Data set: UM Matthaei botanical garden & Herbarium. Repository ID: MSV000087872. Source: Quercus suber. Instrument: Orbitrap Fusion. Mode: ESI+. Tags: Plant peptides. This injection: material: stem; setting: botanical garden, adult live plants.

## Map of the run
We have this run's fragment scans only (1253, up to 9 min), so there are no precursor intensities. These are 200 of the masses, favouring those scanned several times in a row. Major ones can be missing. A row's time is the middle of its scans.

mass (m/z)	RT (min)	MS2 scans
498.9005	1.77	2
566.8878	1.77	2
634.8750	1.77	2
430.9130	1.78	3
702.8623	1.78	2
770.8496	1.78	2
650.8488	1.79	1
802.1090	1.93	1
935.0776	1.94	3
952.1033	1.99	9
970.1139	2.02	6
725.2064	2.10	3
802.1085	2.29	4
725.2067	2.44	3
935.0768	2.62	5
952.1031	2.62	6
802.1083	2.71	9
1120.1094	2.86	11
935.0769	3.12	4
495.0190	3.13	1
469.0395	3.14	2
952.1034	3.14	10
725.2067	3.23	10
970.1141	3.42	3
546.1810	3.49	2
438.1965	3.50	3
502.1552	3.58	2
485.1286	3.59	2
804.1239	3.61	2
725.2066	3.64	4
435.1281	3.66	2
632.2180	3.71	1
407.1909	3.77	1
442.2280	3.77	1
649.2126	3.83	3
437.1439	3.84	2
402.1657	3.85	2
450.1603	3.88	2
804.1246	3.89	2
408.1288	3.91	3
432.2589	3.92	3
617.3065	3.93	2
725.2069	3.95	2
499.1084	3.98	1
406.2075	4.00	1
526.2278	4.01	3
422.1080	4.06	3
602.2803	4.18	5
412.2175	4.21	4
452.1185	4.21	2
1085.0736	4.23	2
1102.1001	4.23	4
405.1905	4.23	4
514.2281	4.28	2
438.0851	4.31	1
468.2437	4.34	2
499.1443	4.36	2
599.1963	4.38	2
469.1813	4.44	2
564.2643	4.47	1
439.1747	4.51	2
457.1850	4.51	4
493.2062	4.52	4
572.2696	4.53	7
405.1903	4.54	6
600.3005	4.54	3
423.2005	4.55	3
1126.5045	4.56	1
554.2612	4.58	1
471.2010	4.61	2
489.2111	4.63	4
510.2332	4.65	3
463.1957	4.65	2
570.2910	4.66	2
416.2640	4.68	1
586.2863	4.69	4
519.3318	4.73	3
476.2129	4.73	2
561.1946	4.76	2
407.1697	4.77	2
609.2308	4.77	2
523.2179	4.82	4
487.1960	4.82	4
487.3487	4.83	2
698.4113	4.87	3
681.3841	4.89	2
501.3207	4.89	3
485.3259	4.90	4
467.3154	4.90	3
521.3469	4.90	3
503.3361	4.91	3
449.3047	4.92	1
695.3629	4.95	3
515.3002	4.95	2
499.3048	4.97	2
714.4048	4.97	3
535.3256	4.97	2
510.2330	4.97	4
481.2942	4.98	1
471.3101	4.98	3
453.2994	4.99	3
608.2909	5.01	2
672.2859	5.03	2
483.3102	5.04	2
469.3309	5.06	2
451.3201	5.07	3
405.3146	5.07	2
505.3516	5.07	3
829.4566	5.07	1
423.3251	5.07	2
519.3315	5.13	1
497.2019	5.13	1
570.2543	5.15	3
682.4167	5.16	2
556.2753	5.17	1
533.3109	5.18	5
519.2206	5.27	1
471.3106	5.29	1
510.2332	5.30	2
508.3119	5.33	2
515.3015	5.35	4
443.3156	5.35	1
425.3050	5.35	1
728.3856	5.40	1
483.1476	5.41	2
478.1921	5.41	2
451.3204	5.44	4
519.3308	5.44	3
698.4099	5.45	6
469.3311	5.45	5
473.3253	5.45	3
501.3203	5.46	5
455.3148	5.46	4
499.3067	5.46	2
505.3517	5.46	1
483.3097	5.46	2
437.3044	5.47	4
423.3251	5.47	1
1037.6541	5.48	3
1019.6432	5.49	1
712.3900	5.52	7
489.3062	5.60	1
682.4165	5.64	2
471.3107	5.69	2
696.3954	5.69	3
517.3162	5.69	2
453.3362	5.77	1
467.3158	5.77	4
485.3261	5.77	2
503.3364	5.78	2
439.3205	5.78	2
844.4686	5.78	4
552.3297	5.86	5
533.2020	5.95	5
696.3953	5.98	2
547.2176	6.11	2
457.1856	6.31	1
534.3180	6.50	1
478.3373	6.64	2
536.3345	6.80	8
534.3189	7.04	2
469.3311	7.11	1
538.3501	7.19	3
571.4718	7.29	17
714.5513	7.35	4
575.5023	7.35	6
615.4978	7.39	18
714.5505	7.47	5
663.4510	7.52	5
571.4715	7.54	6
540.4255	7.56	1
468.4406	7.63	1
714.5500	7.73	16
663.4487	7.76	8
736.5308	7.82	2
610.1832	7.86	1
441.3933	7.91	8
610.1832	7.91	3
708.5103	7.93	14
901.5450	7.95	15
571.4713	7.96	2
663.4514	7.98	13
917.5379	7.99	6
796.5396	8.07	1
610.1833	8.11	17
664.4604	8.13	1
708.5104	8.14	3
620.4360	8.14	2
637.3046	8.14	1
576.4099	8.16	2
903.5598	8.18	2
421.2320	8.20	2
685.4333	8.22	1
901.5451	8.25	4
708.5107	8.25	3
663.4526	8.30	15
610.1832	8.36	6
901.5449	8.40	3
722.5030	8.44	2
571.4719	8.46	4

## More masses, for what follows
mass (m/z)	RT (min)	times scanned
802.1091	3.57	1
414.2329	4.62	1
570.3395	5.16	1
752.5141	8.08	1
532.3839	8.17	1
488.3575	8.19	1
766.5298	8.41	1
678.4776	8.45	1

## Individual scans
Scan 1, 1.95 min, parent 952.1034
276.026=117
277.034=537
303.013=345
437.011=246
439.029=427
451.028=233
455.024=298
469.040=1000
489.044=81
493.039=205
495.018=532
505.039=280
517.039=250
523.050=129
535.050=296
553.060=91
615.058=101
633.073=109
[M+NH4]+ of C41H26O26; a weak lead is Castalagin, O=C1OCC2OC(=O)c3cc(O)c(O)c(O)c3-c3c(O)c(O)c(O)c4c3C(=O)OC(C2OC(=O)c2cc(O)c(O)c(O)c2-c2c1cc(O)c(O)c2O)C1OC(=O)c2c-4c(O)c(O)c(O)c2C1O or something close to it. Estimated probability 0.52.
Chance of each structure for C41H26O26 [M+NH4]+:
  Castalagin, O=C1OCC2OC(=O)c3cc(O)c(O)c(O)c3-c3c(O)c(O)c(O)c4c3C(=O)OC(C2OC(=O)c2cc(O)c(O)c(O)c2-c2c1cc(O)c(O)c2O)C1OC(=O)c2c-4c(O)c(O)c(O)c2C1O (38%)
  O=C1OCC2OC(=O)c3cc(O)c(O)c(O)c3-c3c(O)c(O)c(O)c4c3C(=O)OC(C2OC(=O)c2cc(O)c(O)c(O)c2-c2cc1c(O)c(O)c2O)C1OC(=O)c2c-4c(O)c(O)c(O)c2C1O (4%)
  O=C1OC2C(COC(=O)c3cc(O)c(O)c(O)c3-c3cc1c(O)c(O)c3O)OC(=O)c1cc(O)c(O)c(O)c1-c1c(O)c(O)c(O)c3c1C(=O)OC2C1OC(=O)c2c-3c(O)c(O)c(O)c2C1O (4%)
  something else (54%)
Annotated peaks:
  276.026 C13H8O7+•
  277.034 C13H9O7+
  439.029 C21H11O11+
  455.024 C21H11O12+
  469.040 C22H13O12+
  489.044 C25H13O11+
  493.039 C24H13O12+
  505.039 C25H13O12+
  535.050 C26H15O13+
  553.060 C26H17O14+
  633.073 C27H21O18+

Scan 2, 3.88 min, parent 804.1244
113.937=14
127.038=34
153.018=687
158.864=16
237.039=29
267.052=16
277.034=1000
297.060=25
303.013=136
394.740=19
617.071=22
[M+NH4]+ of C34H26O22; a weak lead is O=C(OC1OC2COC(=O)c3cc(O)c(O)c(O)c3-c3c(cc(O)c(O)c3O)C(=O)OC(C2O)C1OC(=O)c1cc(O)c(O)c(O)c1)c1cc(O)c(O)c(O)c1 or something close to it. Estimated probability 0.52. Likely class: Tannins.
Annotated peaks:
  153.018 C7H5O4+
  277.034 C13H9O7+

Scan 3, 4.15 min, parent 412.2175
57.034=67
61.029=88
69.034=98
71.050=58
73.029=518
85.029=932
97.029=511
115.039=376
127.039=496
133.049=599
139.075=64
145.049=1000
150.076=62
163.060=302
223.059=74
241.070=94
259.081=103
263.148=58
Neutral formula C17H30O10 ([M+NH4]+); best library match 3-Hexenylvicianoside, SMILES CCC=CCCOC1OC(COC2OCC(O)C(O)C2O)C(O)C(O)C1O. Regioisomers cannot be ruled out by MS2.
Annotated peaks:
  57.034 C3H5O+
  61.029 C2H5O2+
  69.034 C4H5O+
  71.050 C4H7O+
  73.029 C3H5O2+
  85.029 C4H5O2+
  97.029 C5H5O2+
  115.039 C5H7O3+
  127.039 C6H7O3+
  133.049 C5H9O4+
  139.075 C8H11O2+
  145.049 C6H9O4+
  150.076 C5H12NO4+
  163.060 C6H11O5+
  223.059 C11H11O5+
  263.148 C12H23O6+

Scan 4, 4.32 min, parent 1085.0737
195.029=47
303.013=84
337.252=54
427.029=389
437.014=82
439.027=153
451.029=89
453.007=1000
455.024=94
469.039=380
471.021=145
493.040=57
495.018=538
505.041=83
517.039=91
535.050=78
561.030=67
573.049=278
[M+H]+ of C48H28O30; a weak lead is isoterchebulin, O=C1OCC2OC(O)C3OC(=O)c4cc(O)c(O)c(O)c4-c4c(cc(O)c(O)c4O)C(=O)OC3C2OC(=O)c2cc(O)c(O)c(O)c2-c2c(O)c(O)c3oc(=O)c4cc(O)c(c5oc(=O)c2c3c54)Oc2c1cc(O)c(O)c2O or something close to it. Estimated probability 0.51.
Annotated peaks:
  195.029 C9H7O5+
  427.029 C20H11O11+
  455.024 C21H11O12+
  469.039 C22H13O12+
  471.021 C21H11O13+
  493.040 C24H13O12+
  505.041 C25H13O12+

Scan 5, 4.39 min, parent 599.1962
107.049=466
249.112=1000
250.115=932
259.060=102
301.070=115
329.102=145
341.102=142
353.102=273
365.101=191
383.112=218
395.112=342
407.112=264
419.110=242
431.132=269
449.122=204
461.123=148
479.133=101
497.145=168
Likely Phloretin + C-Hex, C-Hex, O=C(CCc1ccc(O)cc1)c1c(O)c(C2OC(CO)C(O)C(O)C2O)c(O)c(C2OC(CO)C(O)C(O)C2O)c1O or a close isomer (C27H34O15, [M+H]+). Estimated probability 0.84.
Chance of each structure for C27H34O15 [M+H]+:
  Phloretin + C-Hex, C-Hex, O=C(CCc1ccc(O)cc1)c1c(O)c(C2OC(CO)C(O)C(O)C2O)c(O)c(C2OC(CO)C(O)C(O)C2O)c1O (41%)
  something else (59%)
Annotated peaks:
  107.049 C7H7O+
  249.112 C14H17O4+
  259.060 C14H11O5+
  301.070 C16H13O6+
  329.102 C18H17O6+
  341.102 C19H17O6+
  419.110 C24H19O7+
  431.132 C22H23O9+
  449.122 C25H21O8+
  479.133 C26H23O9+
  497.145 C26H25O10+

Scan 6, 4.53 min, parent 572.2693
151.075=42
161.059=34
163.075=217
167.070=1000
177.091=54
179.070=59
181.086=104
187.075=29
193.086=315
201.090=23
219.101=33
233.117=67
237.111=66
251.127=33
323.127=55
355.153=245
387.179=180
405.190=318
[M+NH4]+ of C27H38O12; a weak lead is Ssioriside, COc1cc(CC(CO)C(COC2OCC(O)C(O)C2O)Cc2cc(OC)c(O)c(OC)c2)cc(OC)c1O or something close to it. Estimated probability 0.69. Likely class: Lignan glycosides.
Annotated peaks:
  151.075 C9H11O2+
  163.075 C10H11O2+
  167.070 C9H11O3+
  177.091 C11H13O2+
  179.070 C10H11O3+
  181.086 C10H13O3+
  193.086 C11H13O3+
  233.117 C14H17O3+
  237.111 C13H17O4+
  405.190 C22H29O7+

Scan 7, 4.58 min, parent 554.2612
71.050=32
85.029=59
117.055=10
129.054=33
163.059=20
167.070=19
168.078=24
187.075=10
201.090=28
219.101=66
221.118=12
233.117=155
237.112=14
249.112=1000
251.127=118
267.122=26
[M+NH4]+ of C27H36O11; a weak lead is COc1cc(C2c3c(cc(OC)c(O)c3OC)CC(CO)C2COC2OC(C)C(O)C(O)C2O)ccc1O or something close to it. Estimated probability 0.52.
Annotated peaks:
  85.029 C4H5O2+
  219.101 C13H15O3+
  233.117 C14H17O3+
  249.112 C14H17O4+
  251.127 C14H19O4+

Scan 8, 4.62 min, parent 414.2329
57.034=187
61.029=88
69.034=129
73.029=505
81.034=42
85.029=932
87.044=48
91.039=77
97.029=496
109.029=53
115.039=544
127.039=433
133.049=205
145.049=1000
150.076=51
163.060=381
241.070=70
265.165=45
[M+NH4]+ of C17H32O10; a weak lead is hexyl 6-O-pentopyranosylhexopyranoside, CCCCCCOC1OC(COC2OCC(O)C(O)C2O)C(O)C(O)C1O or something close to it. Estimated probability 0.53. Likely class: Fatty Acyls.
Chance of each structure for C17H32O10 [M+NH4]+:
  hexyl 6-O-pentopyranosylhexopyranoside, CCCCCCOC1OC(COC2OCC(O)C(O)C2O)C(O)C(O)C1O (42%)
  1-Hexanol arabinosylglucoside, CCCCCCOC1OC(COC2OC(CO)C(O)C2O)C(O)C(O)C1O (9%)
  something else (49%)
Annotated peaks:
  57.034 C3H5O+
  61.029 C2H5O2+
  69.034 C4H5O+
  73.029 C3H5O2+
  81.034 C5H5O+
  85.029 C4H5O2+
  87.044 C4H7O2+
  91.039 C3H7O3+
  97.029 C5H5O2+
  109.029 C6H5O2+
  115.039 C5H7O3+
  127.039 C6H7O3+
  133.049 C5H9O4+
  145.049 C6H9O4+
  150.076 C5H12NO4+
  163.060 C6H11O5+
  265.165 C12H25O6+

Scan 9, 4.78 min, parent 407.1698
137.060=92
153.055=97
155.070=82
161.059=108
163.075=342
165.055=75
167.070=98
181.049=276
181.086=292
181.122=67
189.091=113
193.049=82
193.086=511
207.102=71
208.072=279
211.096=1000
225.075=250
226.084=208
[M+H]+ of C21H26O8; a weak lead is COc1cc(CCCO)ccc1OC(CO)C(=O)c1cc(OC)c(O)c(OC)c1 or something close to it. Estimated probability 0.51.
Chance of each structure for C21H26O8 [M+H]+:
  COc1cc(CCCO)ccc1OC(CO)C(=O)c1cc(OC)c(O)c(OC)c1 (26%)
  something else (74%)
Annotated peaks:
  137.060 C8H9O2+
  153.055 C8H9O3+
  155.070 C8H11O3+
  161.059 C10H9O2+
  163.075 C10H11O2+
  165.055 C9H9O3+
  167.070 C9H11O3+
  181.049 C9H9O4+
  181.086 C10H13O3+
  181.122 C11H17O2+
  189.091 C12H13O2+
  193.049 C10H9O4+
  193.086 C11H13O3+
  207.102 C12H15O3+
  208.072 C11H12O4+•
  211.096 C11H15O4+
  225.075 C11H13O5+
  226.084 C11H14O5+•

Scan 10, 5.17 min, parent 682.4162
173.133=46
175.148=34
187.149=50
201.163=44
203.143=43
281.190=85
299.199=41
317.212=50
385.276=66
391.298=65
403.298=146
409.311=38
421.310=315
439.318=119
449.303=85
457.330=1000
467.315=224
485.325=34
[M+NH4]+ of C36H56O11; a weak lead is Ilexsaponin A1, CC1CCC2(C(=O)OC3OC(CO)C(O)C(O)C3O)CCC3(C)C(=CCC4C5(C)CCC(O)C(C)(C(=O)O)C5CCC43C)C2C1(C)O or something close to it. Estimated probability 0.58.
Annotated peaks:
  173.133 C13H17+
  187.149 C14H19+
  201.163 C15H21+
  203.143 C14H19O+
  281.190 C20H25O+
  299.199 C20H27O2+
  317.212 C20H29O3+
  457.330 C29H45O4+

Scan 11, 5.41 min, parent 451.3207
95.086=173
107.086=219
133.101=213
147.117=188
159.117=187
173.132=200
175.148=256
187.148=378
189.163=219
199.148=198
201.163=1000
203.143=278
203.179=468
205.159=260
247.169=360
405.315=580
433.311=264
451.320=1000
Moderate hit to Dysolenticin B, CC(C)=CC1C=C(C2CCC3(C)C4=CCC5C(C)(C)C(=O)CCC5(C)C4CCC23C)C(=O)O1; C30H42O3 as [M+H]+. The formula is firmer than the structure.
Annotated peaks:
  107.086 C8H11+
  133.101 C10H13+
  147.117 C11H15+
  159.117 C12H15+
  173.132 C13H17+
  175.148 C13H19+
  187.148 C14H19+
  189.163 C14H21+
  199.148 C15H19+
  201.163 C15H21+
  203.179 C15H23+
  405.315 C29H41O+ loss of CH2O2
  433.311 C30H41O2+ loss of H2O
  451.320 C30H43O3+ precursor

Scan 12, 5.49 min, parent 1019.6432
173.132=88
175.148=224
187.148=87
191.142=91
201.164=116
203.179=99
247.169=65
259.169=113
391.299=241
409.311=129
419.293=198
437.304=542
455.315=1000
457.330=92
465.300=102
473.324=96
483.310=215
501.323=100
[M+H]+ of C60H90O13; a weak lead is CC1CCC2(C(=O)O)CCC3(C)C(=CCC4C5(C)CC(O)C(O)C(C)(C(=O)OC6C(O)CC7(C)C(CCC8(C)C7CC=C7C9C(C(=O)O)(CCC(C)C9(C)O)CCC78C)C6(C)C(=O)O)C5CCC43C)C2C1(C)O or something close to it. Estimated probability 0.50.
Chance of each structure for C60H90O13 [M+H]+:
  CC1CCC2(C(=O)O)CCC3(C)C(=CCC4C5(C)CC(O)C(O)C(C)(C(=O)OC6C(O)CC7(C)C(CCC8(C)C7CC=C7C9C(C(=O)O)(CCC(C)C9(C)O)CCC78C)C6(C)C(=O)O)C5CCC43C)C2C1(C)O (26%)
  CC1CCC2(C(=O)O)CCC3(C)C(=CCC4C5(C)CC(O)C(O)C(C)(C(=O)OC6CC7(C)C(CCC8(C)C7CC=C7C9C(C(=O)O)(CCC(C)C9(C)O)CCC78C)C(C)(C(=O)O)C6O)C5CCC43C)C2C1(C)O (4%)
  something else (70%)
Annotated peaks:
  173.132 C13H17+
  175.148 C13H19+
  187.148 C14H19+
  191.142 C13H19O+
  201.164 C15H21+
  203.179 C15H23+
  247.169 C16H23O2+
  259.169 C17H23O2+
  391.299 C28H39O+
  409.311 C28H41O2+
  419.293 C29H39O2+
  437.304 C29H41O3+
  455.315 C29H43O4+
  457.330 C29H45O4+
  465.300 C30H41O4+
  473.324 C29H45O5+
  483.310 C30H43O5+

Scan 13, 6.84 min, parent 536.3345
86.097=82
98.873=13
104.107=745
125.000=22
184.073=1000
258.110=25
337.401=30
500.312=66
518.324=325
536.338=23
Tentatively the lipid LPC 18:2;O (C26H50NO8P, [M+H]+). Estimated probability 0.95.
Annotated peaks:
  86.097 C5H12N+
  104.107 C5H14NO+
  184.073 C5H15NO4P+
  500.312 C26H47NO6P+ loss of 2 H2O
  518.324 C26H49NO7P+ loss of H2O
  536.338 C26H51NO8P+ precursor

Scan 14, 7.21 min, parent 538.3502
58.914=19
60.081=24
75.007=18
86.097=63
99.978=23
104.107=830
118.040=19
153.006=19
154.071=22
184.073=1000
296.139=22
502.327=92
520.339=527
Likely the lipid LPC 18:1;O (C26H52NO8P, [M+H]+). Estimated probability 0.90.
Annotated peaks:
  86.097 C5H12N+
  104.107 C5H14NO+
  184.073 C5H15NO4P+
  502.327 C26H49NO6P+ loss of 2 H2O
  520.339 C26H51NO7P+ loss of H2O

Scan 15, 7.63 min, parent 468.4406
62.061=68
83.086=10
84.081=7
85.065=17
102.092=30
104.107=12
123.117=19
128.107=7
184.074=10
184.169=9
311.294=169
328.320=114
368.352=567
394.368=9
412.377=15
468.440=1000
Likely CCCCCCCCCCCCCCCCCC(=O)OCCN1C(C)(C)CC(O)CC1(C)C or a close isomer (C29H57NO3, [M+H]+). Estimated probability 0.71. Likely class: Fatty Acyls.
Annotated peaks:
  62.061 C2H8NO+
  102.092 C5H12NO+
  311.294 C20H39O2+
  328.320 C20H42NO2+
  368.352 C23H46NO2+
  468.440 C29H58NO3+ precursor

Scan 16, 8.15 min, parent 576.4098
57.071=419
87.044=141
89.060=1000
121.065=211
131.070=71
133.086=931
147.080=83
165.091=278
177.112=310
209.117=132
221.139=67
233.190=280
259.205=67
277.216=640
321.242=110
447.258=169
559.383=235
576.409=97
[M+NH4]+ of C30H54O9; best candidate, uncertain: Anapoe-X-114, CC(C)(C)CC(C)(C)c1ccc(OCCOCCOCCOCCOCCOCCOCCOCCO)cc1. Estimated probability 0.54.
Chance of each structure for C30H54O9 [M+NH4]+:
  Anapoe-X-114, CC(C)(C)CC(C)(C)c1ccc(OCCOCCOCCOCCOCCOCCOCCOCCO)cc1 (54%)
  CCCCCCCCc1ccc(OCCOCCOCCOCCOCCOCCOCCOCCO)cc1 (11%)
  something else (35%)
Annotated peaks:
  57.071 C4H9+
  87.044 C4H7O2+
  89.060 C4H9O2+
  121.065 C8H9O+
  131.070 C6H11O3+
  133.086 C6H13O3+
  147.080 C10H11O+
  165.091 C10H13O2+
  177.112 C8H17O4+
  209.117 C12H17O3+
  221.139 C10H21O5+
  233.190 C16H25O+
  259.205 C18H27O+
  277.216 C18H29O2+
  447.258 C22H39O9+
  559.383 C30H55O9+ loss of NH3
  576.409 C30H58NO9+ precursor

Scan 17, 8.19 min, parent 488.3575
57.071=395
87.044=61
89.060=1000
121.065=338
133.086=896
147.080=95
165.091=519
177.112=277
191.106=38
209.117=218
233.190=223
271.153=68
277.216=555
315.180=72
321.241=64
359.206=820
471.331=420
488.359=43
[M+NH4]+ of C26H46O7, probably CC(C)(C)CC(C)(C)c1ccc(OCCOCCOCCOCCOCCOCCO)cc1. Estimated probability 0.78. Likely class: Benzene and substituted derivatives.
Chance of each structure for C26H46O7 [M+NH4]+:
  CC(C)(C)CC(C)(C)c1ccc(OCCOCCOCCOCCOCCOCCO)cc1 (78%)
  something else (22%)
Annotated peaks:
  57.071 C4H9+ (*C(C)(C)C)
  87.044 C4H7O2+
  121.065 C8H9O+
  147.080 C10H11O+
  165.091 C10H13O2+
  209.117 C12H17O3+
  233.190 C16H25O+ (*CCOc1ccc(C(C)(C)CC(C)(C)C)cc1)
  271.153 C14H23O5+
  315.180 C16H27O6+
  359.206 C18H31O7+ (*c1ccc(OCCOCCOCCOCCOCCOCCO)cc1)
  471.331 C26H47O7+ loss of NH3
  488.359 C26H50NO7+ precursor

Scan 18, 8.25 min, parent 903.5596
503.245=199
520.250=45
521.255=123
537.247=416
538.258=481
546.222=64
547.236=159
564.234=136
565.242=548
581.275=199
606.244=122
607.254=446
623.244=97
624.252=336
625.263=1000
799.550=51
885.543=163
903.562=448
[M+H]+ of C55H74N4O7; a weak lead is C=Cc1c(C)c2cc3nc(c4c5nc(cc6[nH]c(cc1[nH]2)c(C)c6CC)C(C)=C5C(=O)OC4(O)C(=O)OC)C(CCC(=O)OCC=C(C)CCCC(C)CCCC(C)CCCC(C)C)C3C or something close to it. Estimated probability 0.62.
Annotated peaks:
  520.250 C34H34NO4+
  521.255 C32H33N4O3+
  537.247 C32H33N4O4+
  538.258 C34H36NO5+
  546.222 C30H32N3O7+
  547.236 C35H33NO5+•
  564.234 C33H32N4O5+•
  581.275 C34H37N4O5+
  607.254 C35H35N4O6+
  625.263 C35H37N4O7+
  903.562 C55H75N4O7+ precursor

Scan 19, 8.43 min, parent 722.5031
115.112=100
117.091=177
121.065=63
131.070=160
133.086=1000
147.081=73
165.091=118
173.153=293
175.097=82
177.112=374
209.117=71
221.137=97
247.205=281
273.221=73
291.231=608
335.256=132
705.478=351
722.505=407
[M+NH4]+ of C37H68O12; a weak lead is CCCCCCCCCc1ccc(OCCOCCOCCOCCOCCOCCOCCOCCOCCOCCOCCO)cc1 or something close to it. Estimated probability 0.52.
Chance of each structure for C37H68O12 [M+NH4]+:
  CCCCCCCCCc1ccc(OCCOCCOCCOCCOCCOCCOCCOCCOCCOCCOCCO)cc1 (39%)
  CCCCCCC(C)(C)c1ccc(OCCOCCOCCOCCOCCOCCOCCOCCOCCOCCOCCO)cc1 (5%)
  CCC(C)CCC(CC)c1ccc(OCCOCCOCCOCCOCCOCCOCCOCCOCCOCCOCCO)cc1 (5%)
  CCCCCC(C)(CC)c1ccc(OCCOCCOCCOCCOCCOCCOCCOCCOCCOCCOCCO)cc1 (4%)
  something else (47%)
Annotated peaks:
  115.112 C7H15O+
  117.091 C6H13O2+
  121.065 C8H9O+
  131.070 C6H11O3+
  133.086 C6H13O3+
  147.081 C10H11O+
  165.091 C10H13O2+
  173.153 C10H21O2+
  175.097 C8H15O4+
  177.112 C8H17O4+
  209.117 C12H17O3+
  247.205 C17H27O+
  273.221 C19H29O+
  291.231 C19H31O2+
  705.478 C37H69O12+ loss of NH3
  722.505 C37H72NO12+ precursor

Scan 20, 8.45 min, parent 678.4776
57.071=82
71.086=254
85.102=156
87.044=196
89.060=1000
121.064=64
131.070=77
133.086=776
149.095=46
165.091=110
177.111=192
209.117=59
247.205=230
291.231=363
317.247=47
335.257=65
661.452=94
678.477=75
[M+NH4]+ of C35H64O11; a weak lead is CCCCCCCCCc1ccc(OCCOCCOCCOCCOCCOCCOCCOCCOCCOCCO)cc1 or something close to it. Estimated probability 0.52.
Chance of each structure for C35H64O11 [M+NH4]+:
  CCCCCCCCCc1ccc(OCCOCCOCCOCCOCCOCCOCCOCCOCCOCCO)cc1 (18%)
  CCCCCCC(C)(C)c1ccc(OCCOCCOCCOCCOCCOCCOCCOCCOCCOCCO)cc1 (14%)
  CC(C)CC(C)CC(C)c1ccc(OCCOCCOCCOCCOCCOCCOCCOCCOCCOCCO)cc1 (6%)
  something else (62%)
Annotated peaks:
  57.071 C4H9+
  71.086 C5H11+
  85.102 C6H13+
  87.044 C4H7O2+
  89.060 C4H9O2+
  121.064 C8H9O+
  131.070 C6H11O3+
  133.086 C6H13O3+
  149.095 C10H13O+
  165.091 C10H13O2+
  177.111 C8H17O4+
  209.117 C12H17O3+
  247.205 C17H27O+
  291.231 C19H31O2+
  317.247 C21H33O2+
  335.257 C21H35O3+
  661.452 C35H65O11+ loss of NH3
  678.477 C35H68NO11+ precursor

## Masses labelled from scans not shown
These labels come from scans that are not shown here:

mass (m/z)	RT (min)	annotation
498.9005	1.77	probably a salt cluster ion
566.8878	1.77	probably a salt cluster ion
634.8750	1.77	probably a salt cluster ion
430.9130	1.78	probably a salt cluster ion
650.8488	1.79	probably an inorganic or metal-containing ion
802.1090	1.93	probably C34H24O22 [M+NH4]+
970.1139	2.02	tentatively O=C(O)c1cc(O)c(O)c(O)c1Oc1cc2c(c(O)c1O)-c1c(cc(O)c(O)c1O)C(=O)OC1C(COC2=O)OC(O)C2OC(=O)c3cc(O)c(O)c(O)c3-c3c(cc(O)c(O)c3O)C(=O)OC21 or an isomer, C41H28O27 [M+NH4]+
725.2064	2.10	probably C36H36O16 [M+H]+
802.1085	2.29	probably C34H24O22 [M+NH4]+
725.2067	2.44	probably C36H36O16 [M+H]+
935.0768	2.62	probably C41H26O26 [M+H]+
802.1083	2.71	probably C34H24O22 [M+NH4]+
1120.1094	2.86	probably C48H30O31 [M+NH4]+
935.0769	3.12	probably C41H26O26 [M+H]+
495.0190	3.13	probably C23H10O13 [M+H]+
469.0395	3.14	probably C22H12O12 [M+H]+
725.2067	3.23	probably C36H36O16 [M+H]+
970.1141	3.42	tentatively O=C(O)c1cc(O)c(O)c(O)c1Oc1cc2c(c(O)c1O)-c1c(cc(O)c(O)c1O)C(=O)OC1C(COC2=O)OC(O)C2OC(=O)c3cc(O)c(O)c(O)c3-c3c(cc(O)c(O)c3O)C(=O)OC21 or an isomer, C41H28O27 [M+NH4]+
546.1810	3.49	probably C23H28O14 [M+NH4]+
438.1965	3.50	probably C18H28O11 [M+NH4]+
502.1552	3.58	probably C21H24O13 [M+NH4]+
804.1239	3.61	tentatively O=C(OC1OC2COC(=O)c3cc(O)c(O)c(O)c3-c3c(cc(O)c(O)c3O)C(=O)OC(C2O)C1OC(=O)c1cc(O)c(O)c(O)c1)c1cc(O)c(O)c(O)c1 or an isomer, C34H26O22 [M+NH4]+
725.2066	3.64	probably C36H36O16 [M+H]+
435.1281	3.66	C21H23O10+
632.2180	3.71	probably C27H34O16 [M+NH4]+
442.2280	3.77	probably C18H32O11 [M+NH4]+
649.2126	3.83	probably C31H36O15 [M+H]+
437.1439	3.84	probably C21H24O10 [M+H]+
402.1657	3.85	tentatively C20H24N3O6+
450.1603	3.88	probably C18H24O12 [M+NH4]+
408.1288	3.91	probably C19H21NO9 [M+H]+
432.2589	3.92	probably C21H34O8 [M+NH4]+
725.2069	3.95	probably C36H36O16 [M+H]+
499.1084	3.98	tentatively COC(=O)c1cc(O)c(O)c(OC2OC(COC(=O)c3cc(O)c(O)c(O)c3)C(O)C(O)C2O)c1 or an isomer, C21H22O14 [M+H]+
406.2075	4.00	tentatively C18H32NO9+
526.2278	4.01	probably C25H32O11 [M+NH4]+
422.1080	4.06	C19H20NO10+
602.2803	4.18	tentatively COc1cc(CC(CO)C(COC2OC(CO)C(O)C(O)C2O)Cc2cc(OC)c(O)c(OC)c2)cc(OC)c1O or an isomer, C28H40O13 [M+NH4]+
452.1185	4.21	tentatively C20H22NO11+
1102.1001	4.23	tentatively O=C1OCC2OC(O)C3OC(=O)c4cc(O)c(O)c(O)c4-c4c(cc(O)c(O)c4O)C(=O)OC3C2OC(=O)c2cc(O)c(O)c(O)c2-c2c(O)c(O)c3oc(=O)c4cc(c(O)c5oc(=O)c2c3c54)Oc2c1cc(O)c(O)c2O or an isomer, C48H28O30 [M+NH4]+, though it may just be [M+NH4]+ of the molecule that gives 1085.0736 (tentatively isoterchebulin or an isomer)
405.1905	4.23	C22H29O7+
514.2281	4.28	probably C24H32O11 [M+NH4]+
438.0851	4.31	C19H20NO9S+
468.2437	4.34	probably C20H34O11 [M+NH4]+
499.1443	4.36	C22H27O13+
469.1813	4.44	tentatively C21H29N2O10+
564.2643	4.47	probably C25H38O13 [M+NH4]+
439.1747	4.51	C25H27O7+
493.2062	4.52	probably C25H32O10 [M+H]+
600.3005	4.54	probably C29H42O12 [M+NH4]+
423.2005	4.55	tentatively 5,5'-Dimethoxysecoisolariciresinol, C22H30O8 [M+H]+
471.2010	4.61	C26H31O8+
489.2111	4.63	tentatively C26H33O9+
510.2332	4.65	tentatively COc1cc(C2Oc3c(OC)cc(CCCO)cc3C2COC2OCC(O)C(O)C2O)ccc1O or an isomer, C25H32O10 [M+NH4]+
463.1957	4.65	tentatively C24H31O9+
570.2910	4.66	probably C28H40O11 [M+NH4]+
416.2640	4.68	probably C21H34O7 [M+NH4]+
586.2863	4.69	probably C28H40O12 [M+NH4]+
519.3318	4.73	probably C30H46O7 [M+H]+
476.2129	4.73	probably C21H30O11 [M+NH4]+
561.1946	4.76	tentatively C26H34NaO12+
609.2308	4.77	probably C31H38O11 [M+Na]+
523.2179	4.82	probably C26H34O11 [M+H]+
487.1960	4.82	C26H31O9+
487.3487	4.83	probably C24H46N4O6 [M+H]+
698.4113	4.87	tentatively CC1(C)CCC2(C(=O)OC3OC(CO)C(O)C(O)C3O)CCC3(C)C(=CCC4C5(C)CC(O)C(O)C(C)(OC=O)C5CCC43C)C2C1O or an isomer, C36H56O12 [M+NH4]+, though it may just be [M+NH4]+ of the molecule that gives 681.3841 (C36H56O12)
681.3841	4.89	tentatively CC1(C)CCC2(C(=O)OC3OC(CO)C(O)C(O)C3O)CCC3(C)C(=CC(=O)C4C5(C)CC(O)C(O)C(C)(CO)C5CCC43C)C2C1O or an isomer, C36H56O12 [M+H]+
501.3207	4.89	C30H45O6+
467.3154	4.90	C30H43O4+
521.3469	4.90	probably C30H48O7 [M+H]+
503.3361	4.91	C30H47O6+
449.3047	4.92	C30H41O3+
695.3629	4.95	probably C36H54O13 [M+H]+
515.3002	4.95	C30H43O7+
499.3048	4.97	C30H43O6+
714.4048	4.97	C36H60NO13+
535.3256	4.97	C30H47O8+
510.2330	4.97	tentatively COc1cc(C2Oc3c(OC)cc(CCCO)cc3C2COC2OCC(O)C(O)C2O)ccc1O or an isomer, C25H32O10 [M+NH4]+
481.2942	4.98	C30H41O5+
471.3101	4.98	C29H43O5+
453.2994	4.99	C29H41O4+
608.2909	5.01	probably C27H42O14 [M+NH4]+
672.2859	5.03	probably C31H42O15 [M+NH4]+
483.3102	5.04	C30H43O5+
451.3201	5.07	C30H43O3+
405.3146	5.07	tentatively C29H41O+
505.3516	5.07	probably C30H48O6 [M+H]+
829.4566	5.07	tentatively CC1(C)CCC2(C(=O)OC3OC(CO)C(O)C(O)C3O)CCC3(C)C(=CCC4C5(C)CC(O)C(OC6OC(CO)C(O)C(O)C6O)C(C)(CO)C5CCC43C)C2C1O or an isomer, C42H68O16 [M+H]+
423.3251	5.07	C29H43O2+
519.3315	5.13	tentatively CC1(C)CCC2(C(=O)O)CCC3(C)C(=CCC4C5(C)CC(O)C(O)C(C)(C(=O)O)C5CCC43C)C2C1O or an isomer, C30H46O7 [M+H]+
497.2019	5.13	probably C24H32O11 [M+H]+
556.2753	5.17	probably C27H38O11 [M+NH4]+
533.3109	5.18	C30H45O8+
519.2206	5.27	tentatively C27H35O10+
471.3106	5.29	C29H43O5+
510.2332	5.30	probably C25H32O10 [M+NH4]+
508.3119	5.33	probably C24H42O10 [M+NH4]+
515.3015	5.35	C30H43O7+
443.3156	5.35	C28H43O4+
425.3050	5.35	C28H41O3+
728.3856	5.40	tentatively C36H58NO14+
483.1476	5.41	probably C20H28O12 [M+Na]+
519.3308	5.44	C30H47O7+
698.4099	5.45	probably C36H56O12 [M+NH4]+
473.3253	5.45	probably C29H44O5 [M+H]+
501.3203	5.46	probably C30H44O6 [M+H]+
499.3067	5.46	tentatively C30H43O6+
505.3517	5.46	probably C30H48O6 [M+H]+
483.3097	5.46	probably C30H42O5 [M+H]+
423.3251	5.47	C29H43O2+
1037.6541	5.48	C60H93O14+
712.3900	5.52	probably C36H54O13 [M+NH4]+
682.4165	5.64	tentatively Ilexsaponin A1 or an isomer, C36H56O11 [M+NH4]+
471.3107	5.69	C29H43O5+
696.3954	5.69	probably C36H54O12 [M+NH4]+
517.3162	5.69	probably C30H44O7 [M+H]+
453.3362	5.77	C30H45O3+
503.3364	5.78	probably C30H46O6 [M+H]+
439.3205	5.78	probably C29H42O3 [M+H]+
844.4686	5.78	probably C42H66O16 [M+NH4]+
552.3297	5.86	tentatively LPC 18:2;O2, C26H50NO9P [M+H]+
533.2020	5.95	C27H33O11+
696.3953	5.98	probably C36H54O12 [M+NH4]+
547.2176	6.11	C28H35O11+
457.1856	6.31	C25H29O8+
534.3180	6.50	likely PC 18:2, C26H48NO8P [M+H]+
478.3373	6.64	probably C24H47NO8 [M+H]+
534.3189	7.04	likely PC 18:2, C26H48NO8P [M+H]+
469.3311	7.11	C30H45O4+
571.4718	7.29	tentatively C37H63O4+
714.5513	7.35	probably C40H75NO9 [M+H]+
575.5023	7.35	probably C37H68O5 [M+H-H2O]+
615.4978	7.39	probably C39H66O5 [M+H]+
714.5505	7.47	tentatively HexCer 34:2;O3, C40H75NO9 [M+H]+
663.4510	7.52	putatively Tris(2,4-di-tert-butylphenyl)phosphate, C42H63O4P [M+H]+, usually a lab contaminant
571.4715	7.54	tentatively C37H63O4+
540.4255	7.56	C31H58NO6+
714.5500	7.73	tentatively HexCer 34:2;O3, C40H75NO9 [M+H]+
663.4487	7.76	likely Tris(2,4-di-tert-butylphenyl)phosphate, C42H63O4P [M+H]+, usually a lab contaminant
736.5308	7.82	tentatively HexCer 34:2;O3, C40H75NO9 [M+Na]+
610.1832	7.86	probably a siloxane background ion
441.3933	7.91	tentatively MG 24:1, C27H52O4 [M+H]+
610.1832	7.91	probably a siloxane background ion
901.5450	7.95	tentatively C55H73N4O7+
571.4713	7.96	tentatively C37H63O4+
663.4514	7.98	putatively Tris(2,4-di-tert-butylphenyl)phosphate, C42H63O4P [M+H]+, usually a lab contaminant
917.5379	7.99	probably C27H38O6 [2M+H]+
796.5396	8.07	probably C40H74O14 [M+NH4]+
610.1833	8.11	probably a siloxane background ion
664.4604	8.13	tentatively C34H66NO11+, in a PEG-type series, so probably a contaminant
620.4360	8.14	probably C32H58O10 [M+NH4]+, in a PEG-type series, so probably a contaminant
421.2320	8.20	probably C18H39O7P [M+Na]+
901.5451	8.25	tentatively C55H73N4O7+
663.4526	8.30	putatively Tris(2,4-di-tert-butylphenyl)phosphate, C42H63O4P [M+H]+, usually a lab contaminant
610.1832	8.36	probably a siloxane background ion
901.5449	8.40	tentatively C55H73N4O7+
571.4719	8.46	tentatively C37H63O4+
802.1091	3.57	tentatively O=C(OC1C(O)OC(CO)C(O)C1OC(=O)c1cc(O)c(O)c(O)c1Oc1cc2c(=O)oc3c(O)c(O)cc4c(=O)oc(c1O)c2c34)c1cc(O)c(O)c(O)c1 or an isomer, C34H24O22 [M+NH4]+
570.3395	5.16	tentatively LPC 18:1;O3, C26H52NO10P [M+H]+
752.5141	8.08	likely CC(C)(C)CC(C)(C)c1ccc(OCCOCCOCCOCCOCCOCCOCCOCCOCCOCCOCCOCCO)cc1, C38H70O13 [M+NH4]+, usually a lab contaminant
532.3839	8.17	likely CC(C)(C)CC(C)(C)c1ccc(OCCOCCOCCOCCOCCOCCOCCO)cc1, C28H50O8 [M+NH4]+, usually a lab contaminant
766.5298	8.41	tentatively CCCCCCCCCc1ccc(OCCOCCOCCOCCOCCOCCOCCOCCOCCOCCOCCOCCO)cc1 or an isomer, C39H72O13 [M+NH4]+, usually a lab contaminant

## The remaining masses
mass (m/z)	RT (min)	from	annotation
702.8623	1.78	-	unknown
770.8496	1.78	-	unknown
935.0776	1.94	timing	probably [M+H]+ of the molecule that gives 952.1033 (tentatively Castalagin or an isomer)
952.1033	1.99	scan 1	tentatively Castalagin or an isomer, C41H26O26 [M+NH4]+
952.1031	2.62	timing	probably [M+NH4]+ of the molecule that gives 935.0768 (C41H26O26)
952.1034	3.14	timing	probably [M+NH4]+ of the molecule that gives 935.0769 (C41H26O26)
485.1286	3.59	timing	probably [M+H]+ of the molecule that gives 502.1552 (C21H24O13)
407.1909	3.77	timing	probably [M+H-H2O]+ of the molecule that gives 442.2280 (C18H32O11)
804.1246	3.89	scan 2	tentatively O=C(OC1OC2COC(=O)c3cc(O)c(O)c(O)c3-c3c(cc(O)c(O)c3O)C(=O)OC(C2O)C1OC(=O)c1cc(O)c(O)c(O)c1)c1cc(O)c(O)c(O)c1 or an isomer, C34H26O22 [M+NH4]+
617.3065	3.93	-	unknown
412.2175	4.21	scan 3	putatively 3-Hexenylvicianoside or an isomer, C17H30O10 [M+NH4]+
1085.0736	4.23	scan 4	tentatively isoterchebulin or an isomer, C48H28O30 [M+H]+
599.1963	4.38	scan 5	likely Phloretin + C-Hex, C-Hex or an isomer, C27H34O15 [M+H]+
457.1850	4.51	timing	probably [M+H-2H2O]+ of the molecule that gives 493.2062 (C25H32O10)
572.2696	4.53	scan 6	tentatively Ssioriside or an isomer, C27H38O12 [M+NH4]+
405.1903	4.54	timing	probably [M+H-H2O]+ of the molecule that gives 423.2005 (tentatively 5,5'-Dimethoxysecoisolariciresinol)
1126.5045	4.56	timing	probably [2M+NH4]+ of the molecule that gives 572.2696 (tentatively Ssioriside or an isomer)
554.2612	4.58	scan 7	tentatively COc1cc(C2c3c(cc(OC)c(O)c3OC)CC(CO)C2COC2OC(C)C(O)C(O)C2O)ccc1O or an isomer, C27H36O11 [M+NH4]+
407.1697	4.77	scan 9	tentatively COc1cc(CCCO)ccc1OC(CO)C(=O)c1cc(OC)c(O)c(OC)c1 or an isomer, C21H26O8 [M+H]+
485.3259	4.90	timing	probably [M+H-2H2O]+ of the molecule that gives 521.3469 (C30H48O7)
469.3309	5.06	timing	probably [M+H-2H2O]+ of the molecule that gives 505.3516 (C30H48O6)
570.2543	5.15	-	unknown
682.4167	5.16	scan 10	tentatively Ilexsaponin A1 or an isomer, C36H56O11 [M+NH4]+
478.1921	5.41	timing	probably [M+NH4]+ of the molecule that gives 483.1476 (C20H28O12)
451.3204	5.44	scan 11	tentatively Dysolenticin B or an isomer, C30H42O3 [M+H]+
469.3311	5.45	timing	probably [M+H-2H2O]+ of the molecule that gives 505.3517 (C30H48O6)
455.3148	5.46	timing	probably [M+H-H2O]+ of the molecule that gives 473.3253 (C29H44O5)
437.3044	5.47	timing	probably [M+H-2H2O]+ of the molecule that gives 473.3253 (C29H44O5)
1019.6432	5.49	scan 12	tentatively CC1CCC2(C(=O)O)CCC3(C)C(=CCC4C5(C)CC(O)C(O)C(C)(C(=O)OC6C(O)CC7(C)C(CCC8(C)C7CC=C7C9C(C(=O)O)(CCC(C)C9(C)O)CCC78C)C6(C)C(=O)O)C5CCC43C)C2C1(C)O or an isomer, C60H90O13 [M+H]+
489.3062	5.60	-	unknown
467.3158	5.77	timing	probably [M+H-2H2O]+ of the molecule that gives 503.3364 (C30H46O6)
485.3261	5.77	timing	probably [M+H-H2O]+ of the molecule that gives 503.3364 (C30H46O6)
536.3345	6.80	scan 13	tentatively LPC 18:2;O, C26H50NO8P [M+H]+
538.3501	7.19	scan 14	likely LPC 18:1;O, C26H52NO8P [M+H]+
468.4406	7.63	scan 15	likely CCCCCCCCCCCCCCCCCC(=O)OCCN1C(C)(C)CC(O)CC1(C)C or an isomer, C29H57NO3 [M+H]+, usually a lab contaminant
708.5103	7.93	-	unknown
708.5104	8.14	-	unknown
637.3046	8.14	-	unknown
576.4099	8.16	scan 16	tentatively Anapoe-X-114, C30H54O9 [M+NH4]+, usually a lab contaminant
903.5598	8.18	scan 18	tentatively C=Cc1c(C)c2cc3nc(c4c5nc(cc6[nH]c(cc1[nH]2)c(C)c6CC)C(C)=C5C(=O)OC4(O)C(=O)OC)C(CCC(=O)OCC=C(C)CCCC(C)CCCC(C)CCCC(C)C)C3C or an isomer, C55H74N4O7 [M+H]+
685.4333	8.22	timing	probably [M+Na]+ of the molecule that gives 663.4526 (putatively Tris(2,4-di-tert-butylphenyl)phosphate), usually a lab contaminant
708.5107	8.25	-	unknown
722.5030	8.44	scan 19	tentatively CCCCCCCCCc1ccc(OCCOCCOCCOCCOCCOCCOCCOCCOCCOCCOCCO)cc1 or an isomer, C37H68O12 [M+NH4]+, usually a lab contaminant
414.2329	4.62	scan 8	tentatively hexyl 6-O-pentopyranosylhexopyranoside or an isomer, C17H32O10 [M+NH4]+
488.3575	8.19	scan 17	likely CC(C)(C)CC(C)(C)c1ccc(OCCOCCOCCOCCOCCOCCO)cc1, C26H46O7 [M+NH4]+, usually a lab contaminant
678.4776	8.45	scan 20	tentatively CCCCCCCCCc1ccc(OCCOCCOCCOCCOCCOCCOCCOCCOCCOCCO)cc1 or an isomer, C35H64O11 [M+NH4]+, usually a lab contaminant

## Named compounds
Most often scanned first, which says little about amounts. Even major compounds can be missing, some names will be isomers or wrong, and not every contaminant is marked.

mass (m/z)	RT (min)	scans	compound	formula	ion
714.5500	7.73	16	tentatively HexCer 34:2;O3	C40H75NO9	[M+H]+
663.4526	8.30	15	putatively Tris(2,4-di-tert-butylphenyl)phosphate, usually a lab contaminant	C42H63O4P	[M+H]+
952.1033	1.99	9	tentatively Castalagin or an isomer	C41H26O26	[M+NH4]+
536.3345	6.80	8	tentatively LPC 18:2;O	C26H50NO8P	[M+H]+
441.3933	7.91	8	tentatively MG 24:1	C27H52O4	[M+H]+
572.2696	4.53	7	tentatively Ssioriside or an isomer	C27H38O12	[M+NH4]+
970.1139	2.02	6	tentatively O=C(O)c1cc(O)c(O)c(O)c1Oc1cc2c(c(O)c1O)-c1c(cc(O)c(O)c1O)C(=O)OC1C(COC2=O)OC(O)C2OC(=O)c3cc(O)c(O)c(O)c3-c3c(cc(O)c(O)c3O)C(=O)OC21 or an isomer	C41H28O27	[M+NH4]+
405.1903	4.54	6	tentatively 5,5'-Dimethoxysecoisolariciresinol	C22H30O8	probably [M+H-H2O]+
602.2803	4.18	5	tentatively COc1cc(CC(CO)C(COC2OC(CO)C(O)C(O)C2O)Cc2cc(OC)c(O)c(OC)c2)cc(OC)c1O or an isomer	C28H40O13	[M+NH4]+
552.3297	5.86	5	tentatively LPC 18:2;O2	C26H50NO9P	[M+H]+
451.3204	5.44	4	tentatively Dysolenticin B or an isomer	C30H42O3	[M+H]+
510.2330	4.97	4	tentatively COc1cc(C2Oc3c(OC)cc(CCCO)cc3C2COC2OCC(O)C(O)C2O)ccc1O or an isomer	C25H32O10	[M+NH4]+
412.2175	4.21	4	putatively 3-Hexenylvicianoside or an isomer	C17H30O10	[M+NH4]+
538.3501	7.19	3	likely LPC 18:1;O	C26H52NO8P	[M+H]+
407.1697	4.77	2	tentatively COc1cc(CCCO)ccc1OC(CO)C(=O)c1cc(OC)c(O)c(OC)c1 or an isomer	C21H26O8	[M+H]+
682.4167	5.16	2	tentatively Ilexsaponin A1 or an isomer	C36H56O11	[M+NH4]+
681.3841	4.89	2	tentatively CC1(C)CCC2(C(=O)OC3OC(CO)C(O)C(O)C3O)CCC3(C)C(=CC(=O)C4C5(C)CC(O)C(O)C(C)(CO)C5CCC43C)C2C1O or an isomer	C36H56O12	[M+H]+
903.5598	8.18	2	tentatively C=Cc1c(C)c2cc3nc(c4c5nc(cc6[nH]c(cc1[nH]2)c(C)c6CC)C(C)=C5C(=O)OC4(O)C(=O)OC)C(CCC(=O)OCC=C(C)CCCC(C)CCCC(C)CCCC(C)C)C3C or an isomer	C55H74N4O7	[M+H]+
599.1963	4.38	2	likely Phloretin + C-Hex, C-Hex or an isomer	C27H34O15	[M+H]+
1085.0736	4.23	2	tentatively isoterchebulin or an isomer	C48H28O30	[M+H]+
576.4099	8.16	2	tentatively Anapoe-X-114, usually a lab contaminant	C30H54O9	[M+NH4]+
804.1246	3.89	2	tentatively O=C(OC1OC2COC(=O)c3cc(O)c(O)c(O)c3-c3c(cc(O)c(O)c3O)C(=O)OC(C2O)C1OC(=O)c1cc(O)c(O)c(O)c1)c1cc(O)c(O)c(O)c1 or an isomer	C34H26O22	[M+NH4]+
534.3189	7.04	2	likely PC 18:2	C26H48NO8P	[M+H]+
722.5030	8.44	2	tentatively CCCCCCCCCc1ccc(OCCOCCOCCOCCOCCOCCOCCOCCOCCOCCOCCO)cc1 or an isomer, usually a lab contaminant	C37H68O12	[M+NH4]+
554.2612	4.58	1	tentatively COc1cc(C2c3c(cc(OC)c(O)c3OC)CC(CO)C2COC2OC(C)C(O)C(O)C2O)ccc1O or an isomer	C27H36O11	[M+NH4]+
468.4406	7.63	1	likely CCCCCCCCCCCCCCCCCC(=O)OCCN1C(C)(C)CC(O)CC1(C)C or an isomer, usually a lab contaminant	C29H57NO3	[M+H]+
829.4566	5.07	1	tentatively CC1(C)CCC2(C(=O)OC3OC(CO)C(O)C(O)C3O)CCC3(C)C(=CCC4C5(C)CC(O)C(OC6OC(CO)C(O)C(O)C6O)C(C)(CO)C5CCC43C)C2C1O or an isomer	C42H68O16	[M+H]+
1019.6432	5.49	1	tentatively CC1CCC2(C(=O)O)CCC3(C)C(=CCC4C5(C)CC(O)C(O)C(C)(C(=O)OC6C(O)CC7(C)C(CCC8(C)C7CC=C7C9C(C(=O)O)(CCC(C)C9(C)O)CCC78C)C6(C)C(=O)O)C5CCC43C)C2C1(C)O or an isomer	C60H90O13	[M+H]+
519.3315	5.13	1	tentatively CC1(C)CCC2(C(=O)O)CCC3(C)C(=CCC4C5(C)CC(O)C(O)C(C)(C(=O)O)C5CCC43C)C2C1O or an isomer	C30H46O7	[M+H]+
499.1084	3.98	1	tentatively COC(=O)c1cc(O)c(O)c(OC2OC(COC(=O)c3cc(O)c(O)c(O)c3)C(O)C(O)C2O)c1 or an isomer	C21H22O14	[M+H]+
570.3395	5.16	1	tentatively LPC 18:1;O3	C26H52NO10P	[M+H]+
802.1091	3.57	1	tentatively O=C(OC1C(O)OC(CO)C(O)C1OC(=O)c1cc(O)c(O)c(O)c1Oc1cc2c(=O)oc3c(O)c(O)cc4c(=O)oc(c1O)c2c34)c1cc(O)c(O)c(O)c1 or an isomer	C34H24O22	[M+NH4]+
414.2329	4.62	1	tentatively hexyl 6-O-pentopyranosylhexopyranoside or an isomer	C17H32O10	[M+NH4]+
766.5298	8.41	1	tentatively CCCCCCCCCc1ccc(OCCOCCOCCOCCOCCOCCOCCOCCOCCOCCOCCOCCO)cc1 or an isomer, usually a lab contaminant	C39H72O13	[M+NH4]+
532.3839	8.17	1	likely CC(C)(C)CC(C)(C)c1ccc(OCCOCCOCCOCCOCCOCCOCCO)cc1, usually a lab contaminant	C28H50O8	[M+NH4]+
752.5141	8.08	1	likely CC(C)(C)CC(C)(C)c1ccc(OCCOCCOCCOCCOCCOCCOCCOCCOCCOCCOCCOCCO)cc1, usually a lab contaminant	C38H70O13	[M+NH4]+
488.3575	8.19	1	likely CC(C)(C)CC(C)(C)c1ccc(OCCOCCOCCOCCOCCOCCO)cc1, usually a lab contaminant	C26H46O7	[M+NH4]+
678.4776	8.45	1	tentatively CCCCCCCCCc1ccc(OCCOCCOCCOCCOCCOCCOCCOCCOCCOCCO)cc1 or an isomer, usually a lab contaminant	C35H64O11	[M+NH4]+